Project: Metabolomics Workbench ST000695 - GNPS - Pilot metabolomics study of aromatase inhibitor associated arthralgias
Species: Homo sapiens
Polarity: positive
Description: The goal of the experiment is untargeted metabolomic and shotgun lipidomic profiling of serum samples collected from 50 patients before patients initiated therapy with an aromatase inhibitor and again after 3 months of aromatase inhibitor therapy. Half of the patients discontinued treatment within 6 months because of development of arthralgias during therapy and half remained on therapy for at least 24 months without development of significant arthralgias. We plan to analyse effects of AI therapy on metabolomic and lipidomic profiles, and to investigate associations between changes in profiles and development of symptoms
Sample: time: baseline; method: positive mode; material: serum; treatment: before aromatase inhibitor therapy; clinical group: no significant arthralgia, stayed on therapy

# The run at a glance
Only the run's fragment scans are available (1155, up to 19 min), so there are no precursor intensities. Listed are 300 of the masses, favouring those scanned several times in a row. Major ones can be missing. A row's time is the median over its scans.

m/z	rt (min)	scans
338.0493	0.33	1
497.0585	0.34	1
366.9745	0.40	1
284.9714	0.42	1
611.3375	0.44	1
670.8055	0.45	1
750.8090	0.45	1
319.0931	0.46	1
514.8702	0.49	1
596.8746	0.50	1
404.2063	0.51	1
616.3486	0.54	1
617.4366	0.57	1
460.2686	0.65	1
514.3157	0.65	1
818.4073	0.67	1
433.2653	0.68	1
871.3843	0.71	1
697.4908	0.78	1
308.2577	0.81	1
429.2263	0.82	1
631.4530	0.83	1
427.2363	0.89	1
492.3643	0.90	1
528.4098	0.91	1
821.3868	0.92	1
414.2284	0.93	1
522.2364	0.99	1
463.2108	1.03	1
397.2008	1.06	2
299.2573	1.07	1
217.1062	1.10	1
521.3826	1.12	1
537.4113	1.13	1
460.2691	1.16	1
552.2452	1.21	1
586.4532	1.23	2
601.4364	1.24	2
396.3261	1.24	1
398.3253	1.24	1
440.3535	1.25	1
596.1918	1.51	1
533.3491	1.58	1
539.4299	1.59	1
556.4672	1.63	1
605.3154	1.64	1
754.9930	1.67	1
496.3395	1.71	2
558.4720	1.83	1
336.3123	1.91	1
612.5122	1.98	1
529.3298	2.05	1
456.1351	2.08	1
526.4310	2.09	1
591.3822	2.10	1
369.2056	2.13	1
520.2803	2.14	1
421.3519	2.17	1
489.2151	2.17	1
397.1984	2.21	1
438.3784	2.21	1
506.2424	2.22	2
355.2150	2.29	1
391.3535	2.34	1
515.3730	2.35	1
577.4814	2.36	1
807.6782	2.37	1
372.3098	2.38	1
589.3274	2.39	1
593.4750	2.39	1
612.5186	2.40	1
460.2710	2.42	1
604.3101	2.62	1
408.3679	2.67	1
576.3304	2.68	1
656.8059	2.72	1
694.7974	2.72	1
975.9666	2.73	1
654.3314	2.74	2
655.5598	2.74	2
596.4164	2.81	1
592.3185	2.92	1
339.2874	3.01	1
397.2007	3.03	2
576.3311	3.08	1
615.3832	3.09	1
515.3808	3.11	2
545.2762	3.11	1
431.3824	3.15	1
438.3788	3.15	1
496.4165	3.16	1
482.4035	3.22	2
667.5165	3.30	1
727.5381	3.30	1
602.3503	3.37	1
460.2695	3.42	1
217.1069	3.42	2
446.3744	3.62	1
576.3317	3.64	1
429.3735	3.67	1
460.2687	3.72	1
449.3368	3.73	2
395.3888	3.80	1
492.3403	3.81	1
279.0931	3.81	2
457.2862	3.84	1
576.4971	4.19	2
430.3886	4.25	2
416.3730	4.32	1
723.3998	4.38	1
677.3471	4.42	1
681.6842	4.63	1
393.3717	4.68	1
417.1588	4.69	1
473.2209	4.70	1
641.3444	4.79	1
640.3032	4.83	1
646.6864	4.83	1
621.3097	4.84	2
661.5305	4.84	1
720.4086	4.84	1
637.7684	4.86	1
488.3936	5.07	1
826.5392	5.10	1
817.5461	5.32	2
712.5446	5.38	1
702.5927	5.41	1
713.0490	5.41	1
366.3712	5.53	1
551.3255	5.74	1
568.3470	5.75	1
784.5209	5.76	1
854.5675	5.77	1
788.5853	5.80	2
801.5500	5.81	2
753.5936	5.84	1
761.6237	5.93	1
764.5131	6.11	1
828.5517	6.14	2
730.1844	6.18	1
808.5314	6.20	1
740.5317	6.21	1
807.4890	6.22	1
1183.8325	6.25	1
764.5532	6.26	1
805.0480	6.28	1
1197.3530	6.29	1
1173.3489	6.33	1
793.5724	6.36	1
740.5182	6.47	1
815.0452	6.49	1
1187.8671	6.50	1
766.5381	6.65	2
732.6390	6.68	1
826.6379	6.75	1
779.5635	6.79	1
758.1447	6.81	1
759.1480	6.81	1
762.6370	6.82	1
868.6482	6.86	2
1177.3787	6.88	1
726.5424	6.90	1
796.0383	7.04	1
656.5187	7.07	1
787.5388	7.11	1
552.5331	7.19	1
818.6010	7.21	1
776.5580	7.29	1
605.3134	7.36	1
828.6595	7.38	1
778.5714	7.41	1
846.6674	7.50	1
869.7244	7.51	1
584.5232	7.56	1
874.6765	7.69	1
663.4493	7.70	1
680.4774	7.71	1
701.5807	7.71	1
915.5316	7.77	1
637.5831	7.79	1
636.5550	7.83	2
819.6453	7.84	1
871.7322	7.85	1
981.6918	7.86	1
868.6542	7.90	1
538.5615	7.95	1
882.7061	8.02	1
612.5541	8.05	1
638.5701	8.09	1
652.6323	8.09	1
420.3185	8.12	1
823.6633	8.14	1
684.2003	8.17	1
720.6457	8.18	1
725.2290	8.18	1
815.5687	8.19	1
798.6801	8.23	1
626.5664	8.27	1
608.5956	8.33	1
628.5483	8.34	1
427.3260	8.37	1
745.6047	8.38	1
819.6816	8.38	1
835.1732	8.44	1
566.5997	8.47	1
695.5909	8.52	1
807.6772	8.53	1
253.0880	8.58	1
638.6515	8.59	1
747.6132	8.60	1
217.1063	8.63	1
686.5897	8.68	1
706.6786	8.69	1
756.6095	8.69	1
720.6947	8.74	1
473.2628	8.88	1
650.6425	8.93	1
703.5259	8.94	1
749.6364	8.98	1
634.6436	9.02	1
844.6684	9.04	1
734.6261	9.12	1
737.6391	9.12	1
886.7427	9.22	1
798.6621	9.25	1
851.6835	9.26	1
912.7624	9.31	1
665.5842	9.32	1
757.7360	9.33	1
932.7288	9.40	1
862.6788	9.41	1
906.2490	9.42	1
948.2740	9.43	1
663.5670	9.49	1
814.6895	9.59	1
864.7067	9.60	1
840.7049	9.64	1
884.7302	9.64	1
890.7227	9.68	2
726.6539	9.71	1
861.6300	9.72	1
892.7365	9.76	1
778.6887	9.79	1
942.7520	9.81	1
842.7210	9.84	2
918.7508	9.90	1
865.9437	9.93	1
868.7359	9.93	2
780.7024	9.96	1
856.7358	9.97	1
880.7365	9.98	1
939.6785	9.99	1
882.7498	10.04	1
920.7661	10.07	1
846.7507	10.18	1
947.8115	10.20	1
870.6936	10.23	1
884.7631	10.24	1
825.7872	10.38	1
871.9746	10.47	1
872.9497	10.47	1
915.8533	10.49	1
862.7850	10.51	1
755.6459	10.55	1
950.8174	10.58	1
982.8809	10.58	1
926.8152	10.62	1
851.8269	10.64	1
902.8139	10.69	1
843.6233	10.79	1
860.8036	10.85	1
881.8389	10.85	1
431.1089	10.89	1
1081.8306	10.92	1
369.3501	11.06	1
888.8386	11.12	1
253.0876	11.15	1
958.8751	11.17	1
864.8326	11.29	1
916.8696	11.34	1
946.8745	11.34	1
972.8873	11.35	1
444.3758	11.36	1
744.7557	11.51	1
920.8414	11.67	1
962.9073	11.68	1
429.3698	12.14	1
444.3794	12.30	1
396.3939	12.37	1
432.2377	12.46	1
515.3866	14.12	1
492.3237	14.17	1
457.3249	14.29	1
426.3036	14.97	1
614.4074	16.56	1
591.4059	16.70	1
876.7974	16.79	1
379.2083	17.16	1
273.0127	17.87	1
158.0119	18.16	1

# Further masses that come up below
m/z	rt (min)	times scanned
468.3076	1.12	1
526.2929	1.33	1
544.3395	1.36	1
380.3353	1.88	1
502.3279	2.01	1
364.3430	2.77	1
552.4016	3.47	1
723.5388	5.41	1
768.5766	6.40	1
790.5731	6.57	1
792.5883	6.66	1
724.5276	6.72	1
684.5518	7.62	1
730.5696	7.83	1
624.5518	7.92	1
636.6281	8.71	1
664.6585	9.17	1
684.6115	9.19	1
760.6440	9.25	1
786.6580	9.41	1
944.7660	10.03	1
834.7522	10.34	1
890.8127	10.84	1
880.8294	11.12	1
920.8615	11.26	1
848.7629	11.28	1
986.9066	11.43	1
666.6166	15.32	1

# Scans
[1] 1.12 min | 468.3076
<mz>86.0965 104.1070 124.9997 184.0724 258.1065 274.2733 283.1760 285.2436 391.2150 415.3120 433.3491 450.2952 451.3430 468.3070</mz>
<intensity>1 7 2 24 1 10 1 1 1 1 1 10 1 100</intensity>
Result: [M+H]+ of LPC 14:0, C22H46NO7P (rule-based lipid annotation).
Peaks:
  468.3070: precursor
  285.2436: C17H33O3+ loss of C5H14NO4P
  274.2733: C16H36NO2+ loss of C6H11O5P
  184.0724: C5H15NO4P+
  124.9997: C2H6O4P+
  104.1070: C5H14NO+
  86.0965: C5H12N+

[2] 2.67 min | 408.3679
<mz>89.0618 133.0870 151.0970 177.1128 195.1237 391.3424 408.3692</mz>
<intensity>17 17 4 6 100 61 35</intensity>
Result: [M+NH4]+ of C22H46O5; a weak lead is 2-[2-[2-(2-tetradecoxyethoxy)ethoxy]ethoxy]ethanol, CCCCCCCCCCCCCCOCCOCCOCCOCCO or something close to it. Likely class: Organooxygen compounds.
Peaks:
  408.3692: precursor
  391.3424: C22H47O5+ loss of NH3
  195.1237: C8H19O5+

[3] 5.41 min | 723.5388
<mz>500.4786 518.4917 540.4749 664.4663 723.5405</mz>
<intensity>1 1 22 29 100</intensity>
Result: Tentatively the lipid SM 34:2;O2 (C39H77N2O6P, [M+Na]+).
Peaks:
  723.5405: precursor
  664.4663: C36H68NNaO6P+ loss of C3H9N

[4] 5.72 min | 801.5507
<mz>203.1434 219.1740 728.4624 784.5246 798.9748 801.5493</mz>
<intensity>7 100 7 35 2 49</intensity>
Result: [M+NH4]+ of C48H69N3O6; best candidate, uncertain: Irganox 3114, CC(C)(C)c1cc(Cn2c(=O)n(Cc3cc(C(C)(C)C)c(O)c(C(C)(C)C)c3)c(=O)n(Cc3cc(C(C)(C)C)c(O)c(C(C)(C)C)c3)c2=O)cc(C(C)(C)C)c1O.
Peaks:
  801.5493: precursor
  784.5246: C48H70N3O6+ loss of NH3
  728.4624: C44H62N3O6+ loss of C4H11N
  219.1740: C15H23O+
  203.1434: C14H19O+
Ranked candidates for C48H69N3O6 [M+NH4]+:
  Irganox 3114, CC(C)(C)c1cc(Cn2c(=O)n(Cc3cc(C(C)(C)C)c(O)c(C(C)(C)C)c3)c(=O)n(Cc3cc(C(C)(C)C)c(O)c(C(C)(C)C)c3)c2=O)cc(C(C)(C)C)c1O (66%)
  none of these (34%)

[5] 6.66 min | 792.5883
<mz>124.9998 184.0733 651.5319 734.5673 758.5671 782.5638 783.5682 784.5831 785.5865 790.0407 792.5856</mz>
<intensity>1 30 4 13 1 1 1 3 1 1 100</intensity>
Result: Lipid: PC O-38:6 (C46H82NO7P, [M+H]+).
Peaks:
  792.5856: precursor
  184.0733: C5H15NO4P+

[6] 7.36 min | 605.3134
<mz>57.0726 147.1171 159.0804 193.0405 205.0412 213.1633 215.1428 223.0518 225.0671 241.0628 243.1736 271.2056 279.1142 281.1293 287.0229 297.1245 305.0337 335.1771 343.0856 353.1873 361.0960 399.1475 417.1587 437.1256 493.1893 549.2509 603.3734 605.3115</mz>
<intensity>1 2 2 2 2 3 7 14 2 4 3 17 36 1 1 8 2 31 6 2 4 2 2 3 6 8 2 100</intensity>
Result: Formula C33H50O6P2, ion [M+H]+. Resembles Bis (2,4-di-tert-butylphenyl) pentaerythritol diphosphite (CC(C)(C)c1cc(C(C)(C)C)ccc1OP1OCC2(COP(Oc3ccc(C(C)(C)C)cc3C(C)(C)C)OC2)CO1) but not peak for peak; possibly an isomer.
Peaks:
  605.3115: precursor
  271.2056: C19H27O+
  243.1736: C17H23O+
  223.0518: C11H12O3P+
  215.1428: C15H19O+
  213.1633: C16H21+
  159.0804: C11H11O+

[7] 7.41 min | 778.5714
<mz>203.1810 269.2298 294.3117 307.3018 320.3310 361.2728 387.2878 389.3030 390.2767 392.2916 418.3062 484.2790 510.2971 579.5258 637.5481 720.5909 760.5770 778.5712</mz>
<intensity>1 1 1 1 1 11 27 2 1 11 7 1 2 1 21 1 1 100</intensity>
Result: Tentatively the lipid PE O-40:6 (C45H80NO7P, [M+H]+).
Peaks:
  778.5712: precursor
  510.2971: C27H45NO6P+
  418.3062: C22H45NO4P+
  392.2916: C20H43NO4P+
  390.2767: C20H41NO4P+
  389.3030: C25H41O3+
  387.2878: C25H39O3+
  361.2728: C23H37O3+

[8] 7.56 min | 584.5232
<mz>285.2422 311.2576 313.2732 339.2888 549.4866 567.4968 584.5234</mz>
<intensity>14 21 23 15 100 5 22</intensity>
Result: diacylglycerol; DG 32:1; C35H66O5; [M+NH4]+.
Peaks:
  584.5234: precursor
  567.4968: C35H67O5+ loss of NH3
  549.4866: C35H65O4+ loss of H2O + NH3
  339.2888: C21H39O3+
  313.2732: C19H37O3+
  311.2576: C19H35O3+
  285.2422: C17H33O3+

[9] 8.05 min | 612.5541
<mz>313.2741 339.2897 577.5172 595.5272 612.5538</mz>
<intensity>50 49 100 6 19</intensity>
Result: diacylglycerol; DG 16:0_18:1; C37H70O5; [M+NH4]+.
Peaks:
  612.5538: precursor
  595.5272: C37H71O5+ loss of NH3
  577.5172: C37H69O4+ loss of H2O + NH3
  339.2897: C21H39O3+
  313.2741: C19H37O3+

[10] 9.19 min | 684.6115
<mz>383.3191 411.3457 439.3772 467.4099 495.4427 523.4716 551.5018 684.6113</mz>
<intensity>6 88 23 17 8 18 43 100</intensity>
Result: Level 3: TG 38:0 | C41H78O6 | [M+NH4]+.
Peaks:
  684.6113: precursor
  551.5018: C35H67O4+ loss of C6H15NO2
  523.4716: C33H63O4+ loss of C8H19NO2
  495.4427: C31H59O4+ loss of C10H23NO2
  467.4099: C29H55O4+
  439.3772: C27H51O4+
  411.3457: C25H47O4+

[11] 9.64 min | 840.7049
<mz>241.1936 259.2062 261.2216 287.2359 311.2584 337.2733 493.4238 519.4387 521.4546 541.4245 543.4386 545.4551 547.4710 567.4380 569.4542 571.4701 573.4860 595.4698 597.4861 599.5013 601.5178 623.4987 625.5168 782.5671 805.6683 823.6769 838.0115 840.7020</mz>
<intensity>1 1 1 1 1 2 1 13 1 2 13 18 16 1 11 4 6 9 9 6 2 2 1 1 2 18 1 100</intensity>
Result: triacylglycerol; TG 50:6; C53H90O6; [M+NH4]+.
Peaks:
  840.7020: precursor
  823.6769: C53H91O6+ loss of NH3
  805.6683: C53H89O5+ loss of H2O + NH3
  625.5168: C41H69O4+
  601.5178: C39H69O4+
  599.5013: C39H67O4+
  597.4861: C39H65O4+
  595.4698: C39H63O4+
  573.4860: C37H65O4+
  571.4701: C37H63O4+
  569.4542: C37H61O4+
  567.4380: C37H59O4+
  547.4710: C35H63O4+
  545.4551: C35H61O4+
  543.4386: C35H59O4+
  541.4245: C35H57O4+
  521.4546: C33H61O4+
  519.4387: C33H59O4+
  493.4238: C31H57O4+
  337.2733: C21H37O3+
  311.2584: C19H35O3+
  287.2359: C20H31O+
  261.2216: C18H29O+
  259.2062: C18H27O+

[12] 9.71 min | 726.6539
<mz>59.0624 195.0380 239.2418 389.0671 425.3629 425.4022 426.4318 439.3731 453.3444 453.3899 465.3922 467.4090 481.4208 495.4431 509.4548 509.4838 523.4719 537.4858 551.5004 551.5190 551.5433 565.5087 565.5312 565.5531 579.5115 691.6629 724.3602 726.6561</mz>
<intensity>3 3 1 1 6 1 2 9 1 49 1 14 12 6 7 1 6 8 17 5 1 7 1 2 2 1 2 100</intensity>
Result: triacylglycerol; TG 41:0; C44H84O6; [M+NH4]+. Only the total of carbons and double bonds is known.
Peaks:
  726.6561: precursor
  551.5004: C35H67O4+ loss of C9H21NO2
  537.4858: C34H65O4+ loss of C10H23NO2
  523.4719: C33H63O4+
  509.4548: C32H61O4+
  495.4431: C31H59O4+
  467.4090: C29H55O4+
  426.4318: C27H56NO2+
  425.3629: C26H49O4+

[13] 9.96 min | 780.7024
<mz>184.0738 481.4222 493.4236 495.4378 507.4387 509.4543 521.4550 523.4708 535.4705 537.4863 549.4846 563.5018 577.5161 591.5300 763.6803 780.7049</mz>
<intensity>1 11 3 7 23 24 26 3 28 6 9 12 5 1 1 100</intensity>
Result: Level 3: TG 45:1 | C48H90O6 | [M+NH4]+.
Peaks:
  780.7049: precursor
  577.5161: C37H69O4+
  563.5018: C36H67O4+
  549.4846: C35H65O4+
  537.4863: C34H65O4+
  535.4705: C34H63O4+
  523.4708: C33H63O4+
  521.4550: C33H61O4+
  509.4543: C32H61O4+
  507.4387: C32H59O4+
  493.4236: C31H57O4+

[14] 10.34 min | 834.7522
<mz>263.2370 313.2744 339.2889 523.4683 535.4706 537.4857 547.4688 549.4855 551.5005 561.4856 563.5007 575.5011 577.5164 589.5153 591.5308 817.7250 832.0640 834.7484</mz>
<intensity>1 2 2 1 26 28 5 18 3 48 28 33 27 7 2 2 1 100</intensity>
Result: Level 3: TG 49:2 | C52H96O6 | [M+NH4]+.
Peaks:
  834.7484: precursor
  817.7250: C52H97O6+ loss of NH3
  577.5164: C37H69O4+
  575.5011: C37H67O4+
  563.5007: C36H67O4+
  561.4856: C36H65O4+
  551.5005: C35H67O4+
  549.4855: C35H65O4+
  537.4857: C34H65O4+
  535.4706: C34H63O4+
  313.2744: C19H37O3+

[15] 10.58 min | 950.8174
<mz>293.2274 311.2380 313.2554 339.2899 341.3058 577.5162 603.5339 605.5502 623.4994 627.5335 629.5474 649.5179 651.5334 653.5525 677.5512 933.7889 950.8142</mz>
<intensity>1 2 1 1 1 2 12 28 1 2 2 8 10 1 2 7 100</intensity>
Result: triacylglycerol; TG 58:7; C61H104O6; [M+NH4]+.
Peaks:
  950.8142: precursor
  933.7889: C61H105O6+ loss of NH3
  677.5512: C45H73O4+
  653.5525: C43H73O4+
  651.5334: C43H71O4+
  649.5179: C43H69O4+
  629.5474: C41H73O4+
  627.5335: C41H71O4+
  605.5502: C39H73O4+
  603.5339: C39H71O4+
  577.5162: C37H69O4+
  311.2380: C22H31O+

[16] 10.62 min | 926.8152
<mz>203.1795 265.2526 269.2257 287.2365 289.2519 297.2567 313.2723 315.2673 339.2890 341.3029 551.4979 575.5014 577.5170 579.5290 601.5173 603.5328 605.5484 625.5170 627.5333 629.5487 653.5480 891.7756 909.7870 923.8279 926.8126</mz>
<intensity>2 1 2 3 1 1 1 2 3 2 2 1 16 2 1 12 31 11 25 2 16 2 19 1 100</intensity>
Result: triacylglycerol; TG 56:5; C59H104O6; [M+NH4]+.
Peaks:
  926.8126: precursor
  909.7870: C59H105O6+ loss of NH3
  891.7756: C59H103O5+ loss of H2O + NH3
  653.5480: C43H73O4+
  629.5487: C41H73O4+
  627.5333: C41H71O4+
  625.5170: C41H69O4+
  605.5484: C39H73O4+
  603.5328: C39H71O4+
  577.5170: C37H69O4+
  339.2890: C21H39O3+
  315.2673: C22H35O+
  287.2365: C20H31O+
  269.2257: C20H29+
  203.1795: C15H23+

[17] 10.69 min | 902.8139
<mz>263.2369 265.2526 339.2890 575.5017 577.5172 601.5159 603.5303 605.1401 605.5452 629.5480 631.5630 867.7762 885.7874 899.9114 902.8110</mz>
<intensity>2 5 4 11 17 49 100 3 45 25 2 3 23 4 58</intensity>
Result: Lipid: TG 54:3 (C57H104O6, [M+NH4]+).
Peaks:
  902.8110: precursor
  885.7874: C57H105O6+ loss of NH3
  629.5480: C41H73O4+
  601.5159: C39H69O4+
  577.5172: C37H69O4+
  575.5017: C37H67O4+
  339.2890: C21H39O3+
  265.2526: C18H33O+

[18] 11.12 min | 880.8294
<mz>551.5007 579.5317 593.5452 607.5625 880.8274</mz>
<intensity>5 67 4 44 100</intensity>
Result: triacylglycerol; TG 52:0; C55H106O6; [M+NH4]+.
Peaks:
  880.8274: precursor
  607.5625: C39H75O4+
  579.5317: C37H71O4+
  551.5007: C35H67O4+

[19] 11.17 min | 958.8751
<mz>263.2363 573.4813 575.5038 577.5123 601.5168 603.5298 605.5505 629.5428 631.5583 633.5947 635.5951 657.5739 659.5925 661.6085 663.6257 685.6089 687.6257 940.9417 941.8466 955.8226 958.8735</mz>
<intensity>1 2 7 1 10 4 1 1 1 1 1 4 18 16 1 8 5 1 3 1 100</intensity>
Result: Lipid: TG 58:3 (C61H112O6, [M+NH4]+).
Peaks:
  958.8735: precursor
  687.6257: C45H83O4+
  685.6089: C45H81O4+
  657.5739: C42H75NO4+•
  635.5951: C41H79O4+
  601.5168: C39H69O4+
  575.5038: C37H67O4+

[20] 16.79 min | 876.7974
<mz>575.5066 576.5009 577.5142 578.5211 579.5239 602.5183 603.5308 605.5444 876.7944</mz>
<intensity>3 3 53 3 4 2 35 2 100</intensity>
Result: [M+NH4]+ of TG 52:2, C55H102O6 (rule-based lipid annotation). Only the total of carbons and double bonds is known.
Peaks:
  876.7944: precursor
  576.5009: C36H66NO4+
  575.5066: C37H67O4+

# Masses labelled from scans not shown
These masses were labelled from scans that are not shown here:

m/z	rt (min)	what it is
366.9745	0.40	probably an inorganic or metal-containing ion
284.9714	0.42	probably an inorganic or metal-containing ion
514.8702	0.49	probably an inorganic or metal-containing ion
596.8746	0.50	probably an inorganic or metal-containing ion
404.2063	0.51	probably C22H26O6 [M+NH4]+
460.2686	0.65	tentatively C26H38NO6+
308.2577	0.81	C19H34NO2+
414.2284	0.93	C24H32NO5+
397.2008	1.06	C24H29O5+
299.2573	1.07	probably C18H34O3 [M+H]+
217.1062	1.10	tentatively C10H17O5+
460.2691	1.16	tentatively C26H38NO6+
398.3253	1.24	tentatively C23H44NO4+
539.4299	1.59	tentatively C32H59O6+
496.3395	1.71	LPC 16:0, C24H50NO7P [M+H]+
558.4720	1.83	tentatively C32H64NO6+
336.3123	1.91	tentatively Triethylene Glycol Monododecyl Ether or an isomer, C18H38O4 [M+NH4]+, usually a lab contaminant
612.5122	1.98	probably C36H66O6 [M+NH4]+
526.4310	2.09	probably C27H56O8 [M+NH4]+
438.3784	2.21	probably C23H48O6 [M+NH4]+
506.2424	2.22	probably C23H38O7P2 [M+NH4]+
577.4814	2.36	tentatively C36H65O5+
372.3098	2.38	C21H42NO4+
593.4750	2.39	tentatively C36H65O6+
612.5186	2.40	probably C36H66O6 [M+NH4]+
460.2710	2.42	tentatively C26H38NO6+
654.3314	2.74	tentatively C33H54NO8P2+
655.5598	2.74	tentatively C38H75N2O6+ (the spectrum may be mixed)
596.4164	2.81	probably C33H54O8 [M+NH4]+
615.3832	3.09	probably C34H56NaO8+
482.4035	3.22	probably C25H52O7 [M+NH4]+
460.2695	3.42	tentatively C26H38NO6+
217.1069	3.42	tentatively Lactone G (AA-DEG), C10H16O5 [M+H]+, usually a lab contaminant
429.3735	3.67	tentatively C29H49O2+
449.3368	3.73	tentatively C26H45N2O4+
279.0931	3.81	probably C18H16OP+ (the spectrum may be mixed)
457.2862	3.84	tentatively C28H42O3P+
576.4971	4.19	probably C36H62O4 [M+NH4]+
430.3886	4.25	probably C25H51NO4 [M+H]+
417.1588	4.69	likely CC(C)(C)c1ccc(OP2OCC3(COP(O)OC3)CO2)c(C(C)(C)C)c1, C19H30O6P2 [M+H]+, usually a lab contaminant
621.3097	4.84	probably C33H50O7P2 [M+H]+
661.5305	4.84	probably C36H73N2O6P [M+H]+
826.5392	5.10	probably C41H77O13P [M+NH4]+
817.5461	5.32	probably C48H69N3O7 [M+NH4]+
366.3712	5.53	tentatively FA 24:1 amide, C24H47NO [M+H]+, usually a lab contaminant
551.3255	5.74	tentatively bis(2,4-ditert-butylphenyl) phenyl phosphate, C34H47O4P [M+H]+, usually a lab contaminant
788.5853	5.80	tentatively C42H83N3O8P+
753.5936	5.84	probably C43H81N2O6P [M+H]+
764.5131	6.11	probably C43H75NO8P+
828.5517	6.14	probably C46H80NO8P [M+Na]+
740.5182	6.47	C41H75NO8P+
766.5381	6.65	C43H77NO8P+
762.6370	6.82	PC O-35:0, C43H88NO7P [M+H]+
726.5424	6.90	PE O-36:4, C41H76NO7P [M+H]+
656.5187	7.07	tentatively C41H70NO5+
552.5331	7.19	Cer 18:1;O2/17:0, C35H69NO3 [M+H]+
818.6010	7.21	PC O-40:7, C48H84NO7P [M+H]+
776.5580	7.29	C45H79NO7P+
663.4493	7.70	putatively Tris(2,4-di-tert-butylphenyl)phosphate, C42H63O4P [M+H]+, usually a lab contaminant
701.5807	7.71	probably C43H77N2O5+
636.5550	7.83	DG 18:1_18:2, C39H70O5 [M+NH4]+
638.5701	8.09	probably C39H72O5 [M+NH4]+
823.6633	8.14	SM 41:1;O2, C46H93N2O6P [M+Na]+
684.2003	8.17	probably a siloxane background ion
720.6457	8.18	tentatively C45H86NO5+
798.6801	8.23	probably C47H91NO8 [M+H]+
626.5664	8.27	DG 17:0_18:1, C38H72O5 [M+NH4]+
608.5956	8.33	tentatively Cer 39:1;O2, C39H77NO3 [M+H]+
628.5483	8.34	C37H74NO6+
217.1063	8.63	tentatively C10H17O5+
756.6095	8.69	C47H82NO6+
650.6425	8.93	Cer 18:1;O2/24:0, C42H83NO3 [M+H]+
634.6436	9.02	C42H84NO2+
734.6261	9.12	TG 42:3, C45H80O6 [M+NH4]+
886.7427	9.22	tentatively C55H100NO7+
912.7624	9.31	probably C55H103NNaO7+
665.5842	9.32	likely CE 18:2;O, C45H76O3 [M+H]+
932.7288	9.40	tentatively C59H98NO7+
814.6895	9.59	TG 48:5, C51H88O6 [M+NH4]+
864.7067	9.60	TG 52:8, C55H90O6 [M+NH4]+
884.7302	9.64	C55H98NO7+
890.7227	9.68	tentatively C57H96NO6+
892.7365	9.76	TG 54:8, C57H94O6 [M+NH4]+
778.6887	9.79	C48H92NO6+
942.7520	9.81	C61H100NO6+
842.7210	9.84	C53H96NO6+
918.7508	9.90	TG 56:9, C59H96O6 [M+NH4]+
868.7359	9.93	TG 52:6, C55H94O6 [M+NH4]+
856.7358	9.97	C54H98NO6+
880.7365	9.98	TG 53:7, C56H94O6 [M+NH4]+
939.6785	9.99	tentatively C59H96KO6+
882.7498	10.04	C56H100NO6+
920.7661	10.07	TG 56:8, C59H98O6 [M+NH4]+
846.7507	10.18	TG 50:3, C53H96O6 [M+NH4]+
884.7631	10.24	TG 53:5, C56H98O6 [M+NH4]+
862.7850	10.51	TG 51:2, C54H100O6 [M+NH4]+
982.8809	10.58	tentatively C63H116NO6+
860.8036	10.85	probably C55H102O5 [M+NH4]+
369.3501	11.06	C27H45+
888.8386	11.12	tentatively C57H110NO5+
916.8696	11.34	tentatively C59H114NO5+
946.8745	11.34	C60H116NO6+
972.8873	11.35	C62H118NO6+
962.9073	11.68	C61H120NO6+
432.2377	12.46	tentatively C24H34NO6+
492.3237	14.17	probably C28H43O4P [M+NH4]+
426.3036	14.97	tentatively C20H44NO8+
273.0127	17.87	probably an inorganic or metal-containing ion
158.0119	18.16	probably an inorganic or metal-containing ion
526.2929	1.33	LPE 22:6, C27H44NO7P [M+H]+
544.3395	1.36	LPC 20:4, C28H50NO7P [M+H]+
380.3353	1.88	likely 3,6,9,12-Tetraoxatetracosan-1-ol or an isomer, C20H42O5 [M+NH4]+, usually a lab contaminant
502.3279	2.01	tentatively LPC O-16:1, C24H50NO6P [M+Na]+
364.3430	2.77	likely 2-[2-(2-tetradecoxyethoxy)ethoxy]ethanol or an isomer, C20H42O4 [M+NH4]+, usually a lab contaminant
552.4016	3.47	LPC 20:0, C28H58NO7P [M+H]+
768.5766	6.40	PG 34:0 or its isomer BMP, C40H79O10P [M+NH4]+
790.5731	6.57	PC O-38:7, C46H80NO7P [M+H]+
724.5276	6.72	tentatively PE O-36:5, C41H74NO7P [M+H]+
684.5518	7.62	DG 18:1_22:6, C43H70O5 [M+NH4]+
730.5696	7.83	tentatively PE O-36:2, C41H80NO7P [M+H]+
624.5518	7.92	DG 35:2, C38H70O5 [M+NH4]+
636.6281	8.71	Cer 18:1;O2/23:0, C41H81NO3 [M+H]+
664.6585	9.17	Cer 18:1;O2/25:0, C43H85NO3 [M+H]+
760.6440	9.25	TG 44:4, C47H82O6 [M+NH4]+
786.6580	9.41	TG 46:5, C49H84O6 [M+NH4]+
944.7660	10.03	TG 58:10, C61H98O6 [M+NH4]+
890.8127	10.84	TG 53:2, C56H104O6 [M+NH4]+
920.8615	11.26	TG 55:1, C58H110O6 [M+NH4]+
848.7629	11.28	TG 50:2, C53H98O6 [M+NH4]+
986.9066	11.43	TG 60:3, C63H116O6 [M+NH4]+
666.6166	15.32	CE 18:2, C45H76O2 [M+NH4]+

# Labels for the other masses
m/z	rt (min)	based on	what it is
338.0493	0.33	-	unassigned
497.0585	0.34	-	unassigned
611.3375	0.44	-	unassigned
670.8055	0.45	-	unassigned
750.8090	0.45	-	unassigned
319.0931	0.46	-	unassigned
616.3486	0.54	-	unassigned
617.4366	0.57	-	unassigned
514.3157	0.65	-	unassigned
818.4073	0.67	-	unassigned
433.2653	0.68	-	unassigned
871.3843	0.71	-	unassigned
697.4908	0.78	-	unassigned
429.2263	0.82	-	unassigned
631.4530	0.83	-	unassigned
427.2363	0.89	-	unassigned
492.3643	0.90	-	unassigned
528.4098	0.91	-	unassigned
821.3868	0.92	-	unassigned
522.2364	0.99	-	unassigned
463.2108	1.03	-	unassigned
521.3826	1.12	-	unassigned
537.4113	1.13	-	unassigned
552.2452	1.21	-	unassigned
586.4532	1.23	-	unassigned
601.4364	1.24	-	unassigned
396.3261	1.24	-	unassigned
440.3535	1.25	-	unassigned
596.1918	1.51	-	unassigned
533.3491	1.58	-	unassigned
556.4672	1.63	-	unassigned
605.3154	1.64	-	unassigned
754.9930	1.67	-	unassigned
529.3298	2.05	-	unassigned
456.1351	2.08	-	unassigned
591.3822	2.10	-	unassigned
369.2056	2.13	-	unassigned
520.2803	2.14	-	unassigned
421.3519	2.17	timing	probably [M+H]+ of the molecule that gives 438.3784 (C23H48O6)
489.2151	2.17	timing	probably [M+H]+ of the molecule that gives 506.2424 (C23H38O7P2)
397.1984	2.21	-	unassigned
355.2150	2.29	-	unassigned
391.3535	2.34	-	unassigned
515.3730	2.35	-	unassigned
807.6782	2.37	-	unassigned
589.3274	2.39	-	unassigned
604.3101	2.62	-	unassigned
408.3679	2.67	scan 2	tentatively 2-[2-[2-(2-tetradecoxyethoxy)ethoxy]ethoxy]ethanol or an isomer, C22H46O5 [M+NH4]+, usually a lab contaminant
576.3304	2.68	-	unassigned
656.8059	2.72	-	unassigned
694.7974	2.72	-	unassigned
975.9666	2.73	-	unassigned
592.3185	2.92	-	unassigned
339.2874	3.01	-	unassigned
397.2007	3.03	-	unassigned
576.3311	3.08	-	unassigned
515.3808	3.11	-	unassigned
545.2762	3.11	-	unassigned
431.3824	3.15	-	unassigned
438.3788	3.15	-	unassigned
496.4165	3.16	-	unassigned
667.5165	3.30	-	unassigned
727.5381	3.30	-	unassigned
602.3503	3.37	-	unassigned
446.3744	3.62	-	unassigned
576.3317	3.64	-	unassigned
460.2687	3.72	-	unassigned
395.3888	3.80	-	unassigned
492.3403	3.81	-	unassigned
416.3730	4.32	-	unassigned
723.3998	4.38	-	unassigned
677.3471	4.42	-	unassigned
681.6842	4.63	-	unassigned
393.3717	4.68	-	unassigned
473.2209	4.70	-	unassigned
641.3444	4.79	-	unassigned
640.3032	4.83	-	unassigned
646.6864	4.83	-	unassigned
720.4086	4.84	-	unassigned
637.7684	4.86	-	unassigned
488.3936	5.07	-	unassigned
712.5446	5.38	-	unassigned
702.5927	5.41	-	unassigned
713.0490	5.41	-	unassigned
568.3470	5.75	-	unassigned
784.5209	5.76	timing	probably [M+H]+ of the molecule that gives 801.5500 (tentatively Irganox 3114), usually a lab contaminant
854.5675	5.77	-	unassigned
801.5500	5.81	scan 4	tentatively Irganox 3114, C48H69N3O6 [M+NH4]+, usually a lab contaminant
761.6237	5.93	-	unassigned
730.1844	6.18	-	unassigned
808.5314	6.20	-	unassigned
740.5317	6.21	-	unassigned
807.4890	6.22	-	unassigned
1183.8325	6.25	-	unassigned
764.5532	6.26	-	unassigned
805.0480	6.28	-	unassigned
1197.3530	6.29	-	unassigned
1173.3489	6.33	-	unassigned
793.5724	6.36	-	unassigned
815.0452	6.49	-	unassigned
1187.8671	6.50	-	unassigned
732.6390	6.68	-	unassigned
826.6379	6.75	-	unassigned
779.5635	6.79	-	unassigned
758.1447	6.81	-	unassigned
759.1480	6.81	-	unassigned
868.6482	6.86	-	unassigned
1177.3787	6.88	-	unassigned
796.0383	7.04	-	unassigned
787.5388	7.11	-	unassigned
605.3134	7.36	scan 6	tentatively Bis (2,4-di-tert-butylphenyl) pentaerythritol diphosphite or an isomer, C33H50O6P2 [M+H]+, usually a lab contaminant
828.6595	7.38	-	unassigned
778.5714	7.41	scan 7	tentatively PE O-40:6, C45H80NO7P [M+H]+
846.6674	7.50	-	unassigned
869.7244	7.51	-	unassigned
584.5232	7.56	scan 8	DG 32:1, C35H66O5 [M+NH4]+
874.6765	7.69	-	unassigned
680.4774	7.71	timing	probably [M+NH4]+ of the molecule that gives 663.4493 (putatively Tris(2,4-di-tert-butylphenyl)phosphate), usually a lab contaminant
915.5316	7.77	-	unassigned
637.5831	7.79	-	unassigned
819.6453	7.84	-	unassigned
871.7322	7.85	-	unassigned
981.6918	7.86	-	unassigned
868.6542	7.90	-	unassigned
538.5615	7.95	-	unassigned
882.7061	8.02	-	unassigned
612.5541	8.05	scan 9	DG 16:0_18:1, C37H70O5 [M+NH4]+
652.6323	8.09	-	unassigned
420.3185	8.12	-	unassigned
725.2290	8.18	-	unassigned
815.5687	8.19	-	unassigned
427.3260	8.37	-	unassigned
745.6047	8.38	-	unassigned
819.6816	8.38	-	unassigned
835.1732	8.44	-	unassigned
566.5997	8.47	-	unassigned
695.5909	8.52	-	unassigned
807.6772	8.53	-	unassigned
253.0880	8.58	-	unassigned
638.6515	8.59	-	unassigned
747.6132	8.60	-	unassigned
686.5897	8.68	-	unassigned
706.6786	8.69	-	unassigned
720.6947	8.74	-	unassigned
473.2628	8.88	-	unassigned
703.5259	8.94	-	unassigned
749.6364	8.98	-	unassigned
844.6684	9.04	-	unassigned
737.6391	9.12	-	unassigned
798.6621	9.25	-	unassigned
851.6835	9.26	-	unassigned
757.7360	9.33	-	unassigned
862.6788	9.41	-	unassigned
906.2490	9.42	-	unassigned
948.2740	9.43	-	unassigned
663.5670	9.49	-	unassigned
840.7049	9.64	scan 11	TG 50:6, C53H90O6 [M+NH4]+
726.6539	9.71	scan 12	TG 41:0, C44H84O6 [M+NH4]+
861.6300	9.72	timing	probably [M+K]+ of the molecule that gives 840.7049 (TG 50:6)
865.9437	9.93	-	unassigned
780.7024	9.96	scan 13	TG 45:1, C48H90O6 [M+NH4]+
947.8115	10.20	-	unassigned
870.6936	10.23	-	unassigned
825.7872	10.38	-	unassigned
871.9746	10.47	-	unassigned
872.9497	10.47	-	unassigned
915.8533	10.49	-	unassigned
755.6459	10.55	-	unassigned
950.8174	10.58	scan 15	TG 58:7, C61H104O6 [M+NH4]+
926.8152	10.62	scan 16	TG 56:5, C59H104O6 [M+NH4]+
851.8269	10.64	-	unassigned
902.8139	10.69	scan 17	TG 54:3, C57H104O6 [M+NH4]+
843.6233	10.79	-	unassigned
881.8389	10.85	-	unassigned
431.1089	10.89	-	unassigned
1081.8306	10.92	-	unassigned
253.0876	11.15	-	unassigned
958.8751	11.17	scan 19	TG 58:3, C61H112O6 [M+NH4]+
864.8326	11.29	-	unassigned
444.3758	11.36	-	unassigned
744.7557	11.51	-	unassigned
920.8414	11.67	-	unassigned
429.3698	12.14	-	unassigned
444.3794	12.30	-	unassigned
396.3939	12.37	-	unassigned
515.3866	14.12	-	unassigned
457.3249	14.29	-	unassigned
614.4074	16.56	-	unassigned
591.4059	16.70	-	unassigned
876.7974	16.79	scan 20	TG 52:2, C55H102O6 [M+NH4]+
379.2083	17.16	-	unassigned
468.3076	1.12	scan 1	LPC 14:0, C22H46NO7P [M+H]+
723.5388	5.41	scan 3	tentatively SM 34:2;O2, C39H77N2O6P [M+Na]+
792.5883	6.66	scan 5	PC O-38:6, C46H82NO7P [M+H]+
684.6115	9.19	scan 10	TG 38:0, C41H78O6 [M+NH4]+
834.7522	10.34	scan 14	TG 49:2, C52H96O6 [M+NH4]+
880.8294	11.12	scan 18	TG 52:0, C55H106O6 [M+NH4]+

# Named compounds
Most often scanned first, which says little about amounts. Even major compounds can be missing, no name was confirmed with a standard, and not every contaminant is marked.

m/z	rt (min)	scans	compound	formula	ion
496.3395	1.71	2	LPC 16:0	C24H50NO7P	[M+H]+
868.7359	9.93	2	TG 52:6	C55H94O6	[M+NH4]+
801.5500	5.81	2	tentatively Irganox 3114, usually a lab contaminant	C48H69N3O6	[M+NH4]+
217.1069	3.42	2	tentatively Lactone G (AA-DEG), usually a lab contaminant	C10H16O5	[M+H]+
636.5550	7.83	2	DG 18:1_18:2	C39H70O5	[M+NH4]+
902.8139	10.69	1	TG 54:3	C57H104O6	[M+NH4]+
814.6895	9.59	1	TG 48:5	C51H88O6	[M+NH4]+
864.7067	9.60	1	TG 52:8	C55H90O6	[M+NH4]+
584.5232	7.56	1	DG 32:1	C35H66O5	[M+NH4]+
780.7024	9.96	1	TG 45:1	C48H90O6	[M+NH4]+
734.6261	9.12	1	TG 42:3	C45H80O6	[M+NH4]+
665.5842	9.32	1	likely CE 18:2;O	C45H76O3	[M+H]+
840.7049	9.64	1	TG 50:6	C53H90O6	[M+NH4]+
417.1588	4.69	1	likely CC(C)(C)c1ccc(OP2OCC3(COP(O)OC3)CO2)c(C(C)(C)C)c1, usually a lab contaminant	C19H30O6P2	[M+H]+
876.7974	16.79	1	TG 52:2	C55H102O6	[M+NH4]+
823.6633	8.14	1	SM 41:1;O2	C46H93N2O6P	[M+Na]+
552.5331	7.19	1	Cer 18:1;O2/17:0	C35H69NO3	[M+H]+
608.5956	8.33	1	tentatively Cer 39:1;O2	C39H77NO3	[M+H]+
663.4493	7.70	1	putatively Tris(2,4-di-tert-butylphenyl)phosphate, usually a lab contaminant	C42H63O4P	[M+H]+
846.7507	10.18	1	TG 50:3	C53H96O6	[M+NH4]+
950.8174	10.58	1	TG 58:7	C61H104O6	[M+NH4]+
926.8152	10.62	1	TG 56:5	C59H104O6	[M+NH4]+
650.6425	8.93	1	Cer 18:1;O2/24:0	C42H83NO3	[M+H]+
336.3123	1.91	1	tentatively Triethylene Glycol Monododecyl Ether or an isomer, usually a lab contaminant	C18H38O4	[M+NH4]+
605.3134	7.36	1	tentatively Bis (2,4-di-tert-butylphenyl) pentaerythritol diphosphite or an isomer, usually a lab contaminant	C33H50O6P2	[M+H]+
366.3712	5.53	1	tentatively FA 24:1 amide, usually a lab contaminant	C24H47NO	[M+H]+
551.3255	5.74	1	tentatively bis(2,4-ditert-butylphenyl) phenyl phosphate, usually a lab contaminant	C34H47O4P	[M+H]+
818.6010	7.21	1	PC O-40:7	C48H84NO7P	[M+H]+
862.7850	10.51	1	TG 51:2	C54H100O6	[M+NH4]+
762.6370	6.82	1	PC O-35:0	C43H88NO7P	[M+H]+
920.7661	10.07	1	TG 56:8	C59H98O6	[M+NH4]+
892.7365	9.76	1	TG 54:8	C57H94O6	[M+NH4]+
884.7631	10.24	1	TG 53:5	C56H98O6	[M+NH4]+
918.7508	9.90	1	TG 56:9	C59H96O6	[M+NH4]+
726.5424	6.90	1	PE O-36:4	C41H76NO7P	[M+H]+
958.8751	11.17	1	TG 58:3	C61H112O6	[M+NH4]+
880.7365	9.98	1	TG 53:7	C56H94O6	[M+NH4]+
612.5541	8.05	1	DG 16:0_18:1	C37H70O5	[M+NH4]+
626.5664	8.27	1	DG 17:0_18:1	C38H72O5	[M+NH4]+
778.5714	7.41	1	tentatively PE O-40:6	C45H80NO7P	[M+H]+
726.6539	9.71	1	TG 41:0	C44H84O6	[M+NH4]+
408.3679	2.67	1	tentatively 2-[2-[2-(2-tetradecoxyethoxy)ethoxy]ethoxy]ethanol or an isomer, usually a lab contaminant	C22H46O5	[M+NH4]+
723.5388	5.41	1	tentatively SM 34:2;O2	C39H77N2O6P	[M+Na]+
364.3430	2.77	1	likely 2-[2-(2-tetradecoxyethoxy)ethoxy]ethanol or an isomer, usually a lab contaminant	C20H42O4	[M+NH4]+
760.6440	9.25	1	TG 44:4	C47H82O6	[M+NH4]+
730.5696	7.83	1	tentatively PE O-36:2	C41H80NO7P	[M+H]+
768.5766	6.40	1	PG 34:0 or its isomer BMP	C40H79O10P	[M+NH4]+
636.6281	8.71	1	Cer 18:1;O2/23:0	C41H81NO3	[M+H]+
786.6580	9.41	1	TG 46:5	C49H84O6	[M+NH4]+
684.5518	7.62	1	DG 18:1_22:6	C43H70O5	[M+NH4]+
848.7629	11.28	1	TG 50:2	C53H98O6	[M+NH4]+
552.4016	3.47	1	LPC 20:0	C28H58NO7P	[M+H]+
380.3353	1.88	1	likely 3,6,9,12-Tetraoxatetracosan-1-ol or an isomer, usually a lab contaminant	C20H42O5	[M+NH4]+
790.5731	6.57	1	PC O-38:7	C46H80NO7P	[M+H]+
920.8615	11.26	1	TG 55:1	C58H110O6	[M+NH4]+
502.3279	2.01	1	tentatively LPC O-16:1	C24H50NO6P	[M+Na]+
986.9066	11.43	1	TG 60:3	C63H116O6	[M+NH4]+
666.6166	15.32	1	CE 18:2	C45H76O2	[M+NH4]+
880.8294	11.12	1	TG 52:0	C55H106O6	[M+NH4]+
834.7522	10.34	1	TG 49:2	C52H96O6	[M+NH4]+
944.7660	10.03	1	TG 58:10	C61H98O6	[M+NH4]+
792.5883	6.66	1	PC O-38:6	C46H82NO7P	[M+H]+
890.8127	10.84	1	TG 53:2	C56H104O6	[M+NH4]+
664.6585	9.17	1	Cer 18:1;O2/25:0	C43H85NO3	[M+H]+
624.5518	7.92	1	DG 35:2	C38H70O5	[M+NH4]+
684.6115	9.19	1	TG 38:0	C41H78O6	[M+NH4]+
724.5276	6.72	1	tentatively PE O-36:5	C41H74NO7P	[M+H]+
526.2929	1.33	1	LPE 22:6	C27H44NO7P	[M+H]+
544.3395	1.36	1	LPC 20:4	C28H50NO7P	[M+H]+
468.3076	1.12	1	LPC 14:0	C22H46NO7P	[M+H]+